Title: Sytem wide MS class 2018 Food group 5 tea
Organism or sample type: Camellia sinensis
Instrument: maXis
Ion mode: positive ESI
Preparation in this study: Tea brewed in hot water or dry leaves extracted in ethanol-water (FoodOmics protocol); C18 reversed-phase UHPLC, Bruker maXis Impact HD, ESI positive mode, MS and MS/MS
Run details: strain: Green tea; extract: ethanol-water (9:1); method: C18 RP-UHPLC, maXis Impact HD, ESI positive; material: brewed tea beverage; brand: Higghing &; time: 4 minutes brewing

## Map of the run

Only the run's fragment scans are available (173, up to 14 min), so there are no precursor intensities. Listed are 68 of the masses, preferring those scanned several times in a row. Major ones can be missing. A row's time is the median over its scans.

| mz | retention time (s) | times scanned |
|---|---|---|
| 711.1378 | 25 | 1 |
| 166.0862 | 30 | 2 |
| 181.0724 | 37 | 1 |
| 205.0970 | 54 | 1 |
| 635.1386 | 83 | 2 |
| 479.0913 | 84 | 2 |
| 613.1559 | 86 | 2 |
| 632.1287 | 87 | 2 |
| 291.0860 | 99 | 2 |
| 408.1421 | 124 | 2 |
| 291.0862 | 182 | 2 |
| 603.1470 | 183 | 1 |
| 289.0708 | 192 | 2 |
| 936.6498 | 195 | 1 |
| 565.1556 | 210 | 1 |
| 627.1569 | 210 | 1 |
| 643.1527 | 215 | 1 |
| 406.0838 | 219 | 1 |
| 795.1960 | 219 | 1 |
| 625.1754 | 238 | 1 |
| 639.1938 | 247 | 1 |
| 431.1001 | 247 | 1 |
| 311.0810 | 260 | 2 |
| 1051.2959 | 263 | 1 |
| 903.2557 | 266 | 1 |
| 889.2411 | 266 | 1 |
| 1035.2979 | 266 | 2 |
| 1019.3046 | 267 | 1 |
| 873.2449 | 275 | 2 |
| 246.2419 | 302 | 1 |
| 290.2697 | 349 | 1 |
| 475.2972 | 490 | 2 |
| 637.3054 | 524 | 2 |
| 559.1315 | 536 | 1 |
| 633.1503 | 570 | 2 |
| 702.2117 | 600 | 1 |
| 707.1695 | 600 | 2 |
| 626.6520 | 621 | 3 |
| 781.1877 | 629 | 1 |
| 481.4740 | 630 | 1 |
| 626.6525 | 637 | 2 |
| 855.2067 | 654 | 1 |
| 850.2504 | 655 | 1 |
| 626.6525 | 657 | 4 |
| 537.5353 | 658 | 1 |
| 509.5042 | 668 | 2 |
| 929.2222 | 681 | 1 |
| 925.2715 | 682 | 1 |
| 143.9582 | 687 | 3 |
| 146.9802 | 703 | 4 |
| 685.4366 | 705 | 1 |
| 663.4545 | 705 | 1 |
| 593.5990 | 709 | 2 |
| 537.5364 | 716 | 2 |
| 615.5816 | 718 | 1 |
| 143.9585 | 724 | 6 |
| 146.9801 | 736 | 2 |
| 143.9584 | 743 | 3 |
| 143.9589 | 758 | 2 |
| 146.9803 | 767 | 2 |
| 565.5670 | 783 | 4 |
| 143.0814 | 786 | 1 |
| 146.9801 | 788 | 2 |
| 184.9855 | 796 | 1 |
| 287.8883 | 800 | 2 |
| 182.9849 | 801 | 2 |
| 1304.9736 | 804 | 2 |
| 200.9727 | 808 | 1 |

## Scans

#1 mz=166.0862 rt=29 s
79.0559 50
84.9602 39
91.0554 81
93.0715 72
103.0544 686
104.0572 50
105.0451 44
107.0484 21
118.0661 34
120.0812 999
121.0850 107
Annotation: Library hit: Phenylalanine; C9H11NO2; [M+H]+; NC(Cc1ccccc1)C(=O)O.
Assigned peaks:
  103.0544 C8H7+
  120.0812 C8H10N+ phenylalanine immonium

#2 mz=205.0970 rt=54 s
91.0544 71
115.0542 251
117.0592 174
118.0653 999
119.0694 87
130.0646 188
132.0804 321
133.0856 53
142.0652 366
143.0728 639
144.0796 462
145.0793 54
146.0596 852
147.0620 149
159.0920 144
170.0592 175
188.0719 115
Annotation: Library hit: Tryptophan; C11H12N2O2; [M+H]+; NC(Cc1c[nH]c2ccccc12)C(=O)O.
Assigned peaks:
  91.0544 C7H7+
  115.0542 C9H7+
  118.0653 C8H8N+ (*c1c[nH]c2ccccc12)
  130.0646 C9H8N+ indolylmethyl (quinolinium)
  132.0804 C9H10N+ (*Cc1c[nH]c2ccccc12)
  142.0652 C10H8N+
  143.0728 C10H9N+•
  146.0596 C9H8NO+
  159.0920 C10H11N2+ tryptophan immonium
  170.0592 C11H8NO+

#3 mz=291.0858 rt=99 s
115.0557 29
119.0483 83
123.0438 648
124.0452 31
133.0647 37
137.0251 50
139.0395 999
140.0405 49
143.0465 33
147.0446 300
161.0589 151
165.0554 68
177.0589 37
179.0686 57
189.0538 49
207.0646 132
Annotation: [M+H]+, C15H14O6, Oc1cc(O)c2c(c1)OC(c1ccc(O)c(O)c1)C(O)C2, epicatechin [level 2] The isomer 3`,4,4`,5,7-Pentahydroxyflavan (Oc1cc(O)c2c(c1)OC(c1ccc(O)c(O)c1)CC2O) fits about as well.
Assigned peaks:
  119.0483 C8H7O+
  123.0438 C7H7O2+
  133.0647 C9H9O+
  139.0395 C7H7O3+
  147.0446 C9H7O2+
  161.0589 C10H9O2+
  165.0554 C9H9O3+
  189.0538 C11H9O3+
  207.0646 C11H11O4+

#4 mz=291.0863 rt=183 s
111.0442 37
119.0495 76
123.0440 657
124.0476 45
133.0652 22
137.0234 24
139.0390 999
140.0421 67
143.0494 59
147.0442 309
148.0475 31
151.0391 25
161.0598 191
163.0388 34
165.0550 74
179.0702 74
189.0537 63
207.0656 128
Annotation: Neutral formula C15H14O6 ([M+H]+); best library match epicatechin, SMILES C1(c2ccc(O)c(O)c2)Oc2cc(O)cc(O)c2CC1O. The isomer 3`,4,4`,5,7-Pentahydroxyflavan (Oc1cc(O)c2c(c1)OC(c1ccc(O)c(O)c1)CC2O) fits about as well.
Assigned peaks:
  111.0442 C6H7O2+
  119.0495 C8H7O+
  123.0440 C7H7O2+
  133.0652 C9H9O+
  137.0234 C7H5O3+
  139.0390 C7H7O3+
  143.0494 C10H7O+
  147.0442 C9H7O2+
  151.0391 C8H7O3+
  161.0598 C10H9O2+
  163.0388 C9H7O3+
  165.0550 C9H9O3+
  179.0702 C10H11O3+
  189.0537 C11H9O3+
  207.0656 C11H11O4+

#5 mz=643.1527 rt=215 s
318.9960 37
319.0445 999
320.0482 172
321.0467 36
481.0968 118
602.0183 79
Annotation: [M+H]+ of C27H30O18: Myricetin 3,3'-digalactoside, O=c1c(OC2OC(CO)C(O)C(O)C2O)c(-c2cc(O)c(O)c(OC3OC(CO)C(O)C(O)C3O)c2)oc2cc(O)cc(O)c12, or an isomer much like it.
Assigned peaks:
  319.0445 C15H11O8+
  481.0968 C21H21O13+

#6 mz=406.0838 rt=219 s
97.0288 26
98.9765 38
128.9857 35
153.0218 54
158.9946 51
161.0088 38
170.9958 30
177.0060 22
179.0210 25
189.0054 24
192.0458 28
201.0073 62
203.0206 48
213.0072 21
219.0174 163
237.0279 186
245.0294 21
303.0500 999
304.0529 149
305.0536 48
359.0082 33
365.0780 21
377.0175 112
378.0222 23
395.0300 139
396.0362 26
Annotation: Level 4: C19H14F3N3O2S | [M+H]+.
Assigned peaks:
  237.0279 C11H4F3N2O+
  303.0500 C16H8F3NO2+•

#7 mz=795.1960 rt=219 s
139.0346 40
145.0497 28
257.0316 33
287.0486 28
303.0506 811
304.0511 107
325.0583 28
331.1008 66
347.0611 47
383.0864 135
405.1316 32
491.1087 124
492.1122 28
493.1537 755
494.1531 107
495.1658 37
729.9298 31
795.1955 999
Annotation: C33H40NaO21+; most likely C33H40O21 as [M+Na]+. No structure assigned.
Assigned peaks:
  303.0506 C15H11O7+
  347.0611 C13H15O11+
  491.1087 C12H27O20+
  494.1531 C25H27NaO9+•
  495.1658 C27H27O9+
  795.1955 C33H40NaO21+ precursor
Chance of each structure for C33H40O21 [M+Na]+:
  quercetin-3-O-glc-1-3-rham-1-6-glucoside, CC1OC(OCC2OC(Oc3c(-c4ccc(O)c(O)c4)oc4cc(O)cc(O)c4c3=O)C(O)C(O)C2O)C(O)C(OC2OC(CO)C(O)C(O)C2O)C1O (11%)
  Quercetin 3-O-glucosylrutinoside, CC1OC(OCC2OC(Oc3c(-c4ccc(O)c(O)c4)oc4cc(O)cc(O)c4c3=O)C(O)C(O)C2O)C(O)C(O)C1OC1OC(CO)C(O)C(O)C1O (4%)
  other (85%)

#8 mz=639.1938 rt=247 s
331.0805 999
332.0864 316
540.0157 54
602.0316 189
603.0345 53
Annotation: C29H35O16+; most likely C29H34O16 as [M+H]+. No structure assigned.
Assigned peaks:
  331.0805 C17H15O7+

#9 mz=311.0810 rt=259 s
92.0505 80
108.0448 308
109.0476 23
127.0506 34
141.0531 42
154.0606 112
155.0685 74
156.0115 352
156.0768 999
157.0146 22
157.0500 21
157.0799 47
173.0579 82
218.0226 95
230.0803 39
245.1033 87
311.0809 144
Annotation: Likely Sulfadimethoxine, COc1cc(NS(=O)(=O)c2ccc(N)cc2)nc(OC)n1 (C12H14N4O4S, [M+H]+). Likely class: Benzene and substituted derivatives.
Assigned peaks:
  92.0505 C6H6N+ (*c1ccc(N)cc1)
  108.0448 C6H6NO+
  154.0606 C6H8N3O2+ (*Nc1cc(OC)nc(OC)n1)
  156.0115 C6H6NO2S+ (*S(=O)(=O)c1ccc(N)cc1)
  156.0768 C6H10N3O2+ (*Nc1cc(OC)nc(OC)n1)
  218.0226 C6H8N3O4S+ (*S(=O)(=O)Nc1cc(OC)nc(OC)n1)
  245.1033 C12H13N4O2+
  311.0809 C12H15N4O4S+ precursor
Chance of each structure for C12H14N4O4S [M+H]+:
  Sulfadimethoxine, COc1cc(NS(=O)(=O)c2ccc(N)cc2)nc(OC)n1 (79%)
  sulphamoprine, COc1cc(OC)nc(NS(=O)(=O)c2ccc(N)cc2)n1 (9%)
  Sulfadoxine, COc1ncnc(NS(=O)(=O)c2ccc(N)cc2)c1OC (5%)
  other (7%)

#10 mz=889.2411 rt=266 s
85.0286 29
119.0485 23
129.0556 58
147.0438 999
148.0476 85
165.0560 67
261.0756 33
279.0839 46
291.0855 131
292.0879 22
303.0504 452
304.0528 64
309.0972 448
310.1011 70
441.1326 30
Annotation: Neutral formula C41H44O22 ([M+H]+); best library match camelliquercetiside C, SMILES CC1OC(OCC2OC(Oc3c(-c4ccc(O)c(O)c4)oc4cc(O)cc(O)c4c3=O)C(OC(=O)C=Cc3ccc(O)cc3)C(OC3OCC(O)C(O)C3O)C2O)C(O)C(O)C1O. Regioisomers cannot be ruled out by MS2.
Assigned peaks:
  119.0485 C8H7O+
  147.0438 C9H7O2+
  261.0756 C14H13O5+
  291.0855 C15H15O6+
  303.0504 C15H11O7+
  309.0972 C15H17O7+
  441.1326 C27H21O6+

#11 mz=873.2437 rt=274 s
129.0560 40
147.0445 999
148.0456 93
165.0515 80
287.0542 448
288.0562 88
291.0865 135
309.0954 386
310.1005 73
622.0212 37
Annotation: Putatively camellikaempferoside A (C41H44O21, [M+H]+): CC1OC(OCC2OC(Oc3c(-c4ccc(O)cc4)oc4cc(O)cc(O)c4c3=O)C(OC(=O)C=Cc3ccc(O)cc3)C(OC3OCC(O)C(O)C3O)C2O)C(O)C(O)C1O Stereochemistry is not determined.
Assigned peaks:
  147.0445 C9H7O2+
  287.0542 C15H11O6+
  291.0865 C15H15O6+
  309.0954 C15H17O7+

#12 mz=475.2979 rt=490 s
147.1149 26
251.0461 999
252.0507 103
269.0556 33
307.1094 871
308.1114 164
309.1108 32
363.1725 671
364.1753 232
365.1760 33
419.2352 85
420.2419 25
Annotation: C28H44O4P+; most likely C28H43O4P as [M+H]+. No structure assigned.
Assigned peaks:
  251.0461 C12H12O4P+
  307.1094 C16H20O4P+
  363.1725 C20H28O4P+
  419.2352 C24H36O4P+

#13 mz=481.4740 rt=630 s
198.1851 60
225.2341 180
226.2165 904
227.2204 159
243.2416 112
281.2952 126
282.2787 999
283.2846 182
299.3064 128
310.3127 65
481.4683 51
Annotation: C30H61N2O2+; most likely C30H60N2O2 as [M+H]+. No structure assigned.
Assigned peaks:
  198.1851 C12H24NO+
  226.2165 C14H28NO+
  281.2952 C18H37N2+
  282.2787 C18H36NO+
  299.3064 C18H39N2O+
  481.4683 C30H61N2O2+ precursor
Chance of each structure for C30H60N2O2 [M+H]+:
  CCCCCCCCCCCCCCCC(=O)NCCNC(=O)CCCCCCCCCCC (in silico) (18%)
  other (82%)

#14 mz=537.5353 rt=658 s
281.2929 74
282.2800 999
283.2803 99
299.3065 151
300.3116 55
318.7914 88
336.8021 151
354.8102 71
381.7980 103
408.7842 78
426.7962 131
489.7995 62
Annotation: Tentatively N-[2-(hexadecanoylamino)ethyl]hexadecanamide, CCCCCCCCCCCCCCCC(=O)NCCNC(=O)CCCCCCCCCCCCCCC or a related isomer (C34H68N2O2, [M+H]+). Likely class: Fatty Acyls.
Assigned peaks:
  282.2800 C18H36NO+
  299.3065 C18H39N2O+
Chance of each structure for C34H68N2O2 [M+H]+:
  N-[2-(hexadecanoylamino)ethyl]hexadecanamide, CCCCCCCCCCCCCCCC(=O)NCCNC(=O)CCCCCCCCCCCCCCC (46%)
  other (54%)

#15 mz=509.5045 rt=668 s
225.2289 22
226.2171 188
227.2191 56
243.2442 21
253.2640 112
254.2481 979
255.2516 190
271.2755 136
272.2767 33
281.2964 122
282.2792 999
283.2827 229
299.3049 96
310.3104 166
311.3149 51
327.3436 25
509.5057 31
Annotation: Tentatively N-[2-(tetradecanoylamino)ethyl]hexadecanamide, CCCCCCCCCCCCCCCC(=O)NCCNC(=O)CCCCCCCCCCCCC or a related isomer (C32H64N2O2, [M+H]+). Likely class: Fatty Acyls.
Assigned peaks:
  226.2171 C14H28NO+
  253.2640 C16H33N2+
  254.2481 C16H32NO+
  271.2755 C16H35N2O+
  281.2964 C18H37N2+
  282.2792 C18H36NO+
  299.3049 C18H39N2O+
  310.3104 C20H40NO+
  509.5057 C32H65N2O2+ precursor

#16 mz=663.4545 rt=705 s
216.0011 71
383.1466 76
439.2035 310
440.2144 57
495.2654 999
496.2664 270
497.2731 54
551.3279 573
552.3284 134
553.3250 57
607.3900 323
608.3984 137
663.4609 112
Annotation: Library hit: Tris(2,4-di-tert-butylphenyl)phosphate; C42H63O4P; [M+H]+; CC(C)(C)c1cc(C(C)(C)C)ccc1OP(=O)(Oc1ccc(C(C)(C)C)cc1C(C)(C)C)Oc1ccc(C(C)(C)C)cc1C(C)(C)C.
Assigned peaks:
  439.2035 C26H32O4P+
  495.2654 C30H40O4P+
  551.3279 C34H48O4P+
  607.3900 C38H56O4P+
  608.3984 C38H57O4P+•
  663.4609 C42H64O4P+ precursor

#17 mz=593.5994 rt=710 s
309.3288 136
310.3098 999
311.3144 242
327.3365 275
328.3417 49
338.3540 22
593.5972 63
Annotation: [M+H]+ of C38H76N2O2; probably CCCCCCCCCCCCCCCCCC(=O)NCCNC(=O)CCCCCCCCCCCCCCCCC or a near isomer.
Assigned peaks:
  310.3098 C20H40NO+
  327.3365 C20H43N2O+
  593.5972 C38H77N2O2+ precursor

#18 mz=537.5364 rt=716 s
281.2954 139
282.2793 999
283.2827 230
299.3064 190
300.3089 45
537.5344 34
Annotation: Tentatively N-[2-(hexadecanoylamino)ethyl]hexadecanamide, CCCCCCCCCCCCCCCC(=O)NCCNC(=O)CCCCCCCCCCCCCCC or a related isomer (C34H68N2O2, [M+H]+).
Assigned peaks:
  281.2954 C18H37N2+
  282.2793 C18H36NO+
  299.3064 C18H39N2O+
  537.5344 C34H69N2O2+ precursor

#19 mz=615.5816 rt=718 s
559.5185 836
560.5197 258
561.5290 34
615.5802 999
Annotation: Tentatively CCCCCCCCCCCCCCCCCC(=O)NCCNC(=O)CCCCCCCCCCCCCCCCC or a related isomer (C38H76N2O2, [M+Na]+). Another ion of the same compound would help confirm this.
Assigned peaks:
  559.5185 C34H68N2NaO2+
  615.5802 C38H76N2NaO2+ precursor

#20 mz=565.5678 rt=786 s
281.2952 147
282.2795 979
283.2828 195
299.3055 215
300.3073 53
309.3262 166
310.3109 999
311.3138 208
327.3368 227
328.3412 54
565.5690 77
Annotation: [M+H]+ of C36H72N2O2; probably N-[2-(hexadecanoylamino)ethyl]octadecanamide, CCCCCCCCCCCCCCCCCC(=O)NCCNC(=O)CCCCCCCCCCCCCCC or a near isomer.
Assigned peaks:
  281.2952 C18H37N2+
  282.2795 C18H36NO+
  299.3055 C18H39N2O+
  309.3262 C20H41N2+
  310.3109 C20H40NO+
  327.3368 C20H43N2O+
  565.5690 C36H73N2O2+ precursor

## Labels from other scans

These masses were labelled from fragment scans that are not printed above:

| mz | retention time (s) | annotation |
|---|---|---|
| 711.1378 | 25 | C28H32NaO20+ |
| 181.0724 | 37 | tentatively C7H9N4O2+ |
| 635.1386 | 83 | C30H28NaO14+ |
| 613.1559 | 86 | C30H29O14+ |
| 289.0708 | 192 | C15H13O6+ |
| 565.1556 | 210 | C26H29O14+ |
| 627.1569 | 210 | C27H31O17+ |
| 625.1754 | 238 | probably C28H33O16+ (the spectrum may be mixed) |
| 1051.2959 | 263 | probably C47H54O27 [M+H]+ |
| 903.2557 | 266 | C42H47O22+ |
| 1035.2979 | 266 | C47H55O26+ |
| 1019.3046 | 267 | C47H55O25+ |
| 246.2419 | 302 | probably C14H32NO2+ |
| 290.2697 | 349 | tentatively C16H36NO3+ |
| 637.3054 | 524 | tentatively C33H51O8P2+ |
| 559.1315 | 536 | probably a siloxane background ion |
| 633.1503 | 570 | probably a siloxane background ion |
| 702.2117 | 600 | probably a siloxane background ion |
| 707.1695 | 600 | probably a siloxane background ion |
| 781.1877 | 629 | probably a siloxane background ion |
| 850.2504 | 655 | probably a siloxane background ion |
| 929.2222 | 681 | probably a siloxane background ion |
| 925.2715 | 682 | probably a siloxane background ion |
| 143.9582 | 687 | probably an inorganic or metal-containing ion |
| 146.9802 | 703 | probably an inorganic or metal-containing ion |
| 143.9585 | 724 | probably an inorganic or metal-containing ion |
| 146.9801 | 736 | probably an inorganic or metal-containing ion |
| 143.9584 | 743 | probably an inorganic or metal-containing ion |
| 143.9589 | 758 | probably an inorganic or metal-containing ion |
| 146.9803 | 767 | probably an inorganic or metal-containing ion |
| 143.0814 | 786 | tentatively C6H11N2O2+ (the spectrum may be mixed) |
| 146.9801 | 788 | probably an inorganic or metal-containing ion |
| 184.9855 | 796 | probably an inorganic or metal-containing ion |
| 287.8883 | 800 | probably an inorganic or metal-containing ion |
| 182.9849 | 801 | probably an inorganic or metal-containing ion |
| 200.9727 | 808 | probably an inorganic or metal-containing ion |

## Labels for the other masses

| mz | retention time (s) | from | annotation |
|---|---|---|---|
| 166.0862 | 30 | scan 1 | putatively Phenylalanine, C9H11NO2 [M+H]+ |
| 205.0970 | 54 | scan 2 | putatively Tryptophan, C11H12N2O2 [M+H]+ |
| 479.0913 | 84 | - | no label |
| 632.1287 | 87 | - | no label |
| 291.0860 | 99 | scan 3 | putatively epicatechin or an isomer, C15H14O6 [M+H]+ |
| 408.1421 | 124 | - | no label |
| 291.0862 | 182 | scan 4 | putatively epicatechin or an isomer, C15H14O6 [M+H]+ |
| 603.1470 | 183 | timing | probably [2M+Na]+ of the molecule that gives 291.0862 (putatively epicatechin or an isomer) |
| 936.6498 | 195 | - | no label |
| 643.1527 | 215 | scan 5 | Myricetin 3,3'-digalactoside or an isomer, C27H30O18 [M+H]+ |
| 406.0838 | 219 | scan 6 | probably C19H14F3N3O2S [M+H]+ |
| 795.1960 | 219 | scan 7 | probably C33H40O21 [M+Na]+ |
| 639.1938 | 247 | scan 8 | probably C29H34O16 [M+H]+ |
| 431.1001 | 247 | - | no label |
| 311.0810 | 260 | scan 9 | likely Sulfadimethoxine, C12H14N4O4S [M+H]+, often an added standard |
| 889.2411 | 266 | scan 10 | putatively camelliquercetiside C or an isomer, C41H44O22 [M+H]+ |
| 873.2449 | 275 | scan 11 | putatively camellikaempferoside A or an isomer, C41H44O21 [M+H]+ |
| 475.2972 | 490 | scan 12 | probably C28H43O4P [M+H]+ |
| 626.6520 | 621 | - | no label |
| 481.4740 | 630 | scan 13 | probably C30H60N2O2 [M+H]+ |
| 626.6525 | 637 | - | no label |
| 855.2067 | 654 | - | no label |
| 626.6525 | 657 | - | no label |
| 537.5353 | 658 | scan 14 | tentatively N-[2-(hexadecanoylamino)ethyl]hexadecanamide or an isomer, C34H68N2O2 [M+H]+, usually a lab contaminant |
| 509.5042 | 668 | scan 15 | tentatively N-[2-(tetradecanoylamino)ethyl]hexadecanamide or an isomer, C32H64N2O2 [M+H]+, usually a lab contaminant |
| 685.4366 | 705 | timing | probably [M+Na]+ of the molecule that gives 663.4545 (putatively Tris(2,4-di-tert-butylphenyl)phosphate), usually a lab contaminant |
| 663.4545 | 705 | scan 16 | putatively Tris(2,4-di-tert-butylphenyl)phosphate, C42H63O4P [M+H]+, usually a lab contaminant |
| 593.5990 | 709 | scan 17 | likely CCCCCCCCCCCCCCCCCC(=O)NCCNC(=O)CCCCCCCCCCCCCCCCC or an isomer, C38H76N2O2 [M+H]+, usually a lab contaminant |
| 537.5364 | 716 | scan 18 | tentatively N-[2-(hexadecanoylamino)ethyl]hexadecanamide or an isomer, C34H68N2O2 [M+H]+, usually a lab contaminant |
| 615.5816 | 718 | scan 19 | tentatively CCCCCCCCCCCCCCCCCC(=O)NCCNC(=O)CCCCCCCCCCCCCCCCC or an isomer, C38H76N2O2 [M+Na]+, usually a lab contaminant |
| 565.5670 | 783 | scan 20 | likely N-[2-(hexadecanoylamino)ethyl]octadecanamide or an isomer, C36H72N2O2 [M+H]+, usually a lab contaminant |
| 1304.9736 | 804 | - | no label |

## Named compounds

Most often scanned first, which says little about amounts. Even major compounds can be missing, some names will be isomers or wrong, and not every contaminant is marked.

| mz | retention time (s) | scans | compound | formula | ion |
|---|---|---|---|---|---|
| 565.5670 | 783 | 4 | likely N-[2-(hexadecanoylamino)ethyl]octadecanamide or an isomer, usually a lab contaminant | C36H72N2O2 | [M+H]+ |
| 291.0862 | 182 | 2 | putatively epicatechin or an isomer | C15H14O6 | [M+H]+ |
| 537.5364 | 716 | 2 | tentatively N-[2-(hexadecanoylamino)ethyl]hexadecanamide or an isomer, usually a lab contaminant | C34H68N2O2 | [M+H]+ |
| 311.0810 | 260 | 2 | likely Sulfadimethoxine, often an added standard | C12H14N4O4S | [M+H]+ |
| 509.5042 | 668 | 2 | tentatively N-[2-(tetradecanoylamino)ethyl]hexadecanamide or an isomer, usually a lab contaminant | C32H64N2O2 | [M+H]+ |
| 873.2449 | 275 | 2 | putatively camellikaempferoside A or an isomer | C41H44O21 | [M+H]+ |
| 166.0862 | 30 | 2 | putatively Phenylalanine | C9H11NO2 | [M+H]+ |
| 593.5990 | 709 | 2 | likely CCCCCCCCCCCCCCCCCC(=O)NCCNC(=O)CCCCCCCCCCCCCCCCC or an isomer, usually a lab contaminant | C38H76N2O2 | [M+H]+ |
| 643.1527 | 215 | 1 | Myricetin 3,3'-digalactoside or an isomer | C27H30O18 | [M+H]+ |
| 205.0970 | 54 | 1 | putatively Tryptophan | C11H12N2O2 | [M+H]+ |
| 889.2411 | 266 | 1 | putatively camelliquercetiside C or an isomer | C41H44O22 | [M+H]+ |
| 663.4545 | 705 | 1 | putatively Tris(2,4-di-tert-butylphenyl)phosphate, usually a lab contaminant | C42H63O4P | [M+H]+ |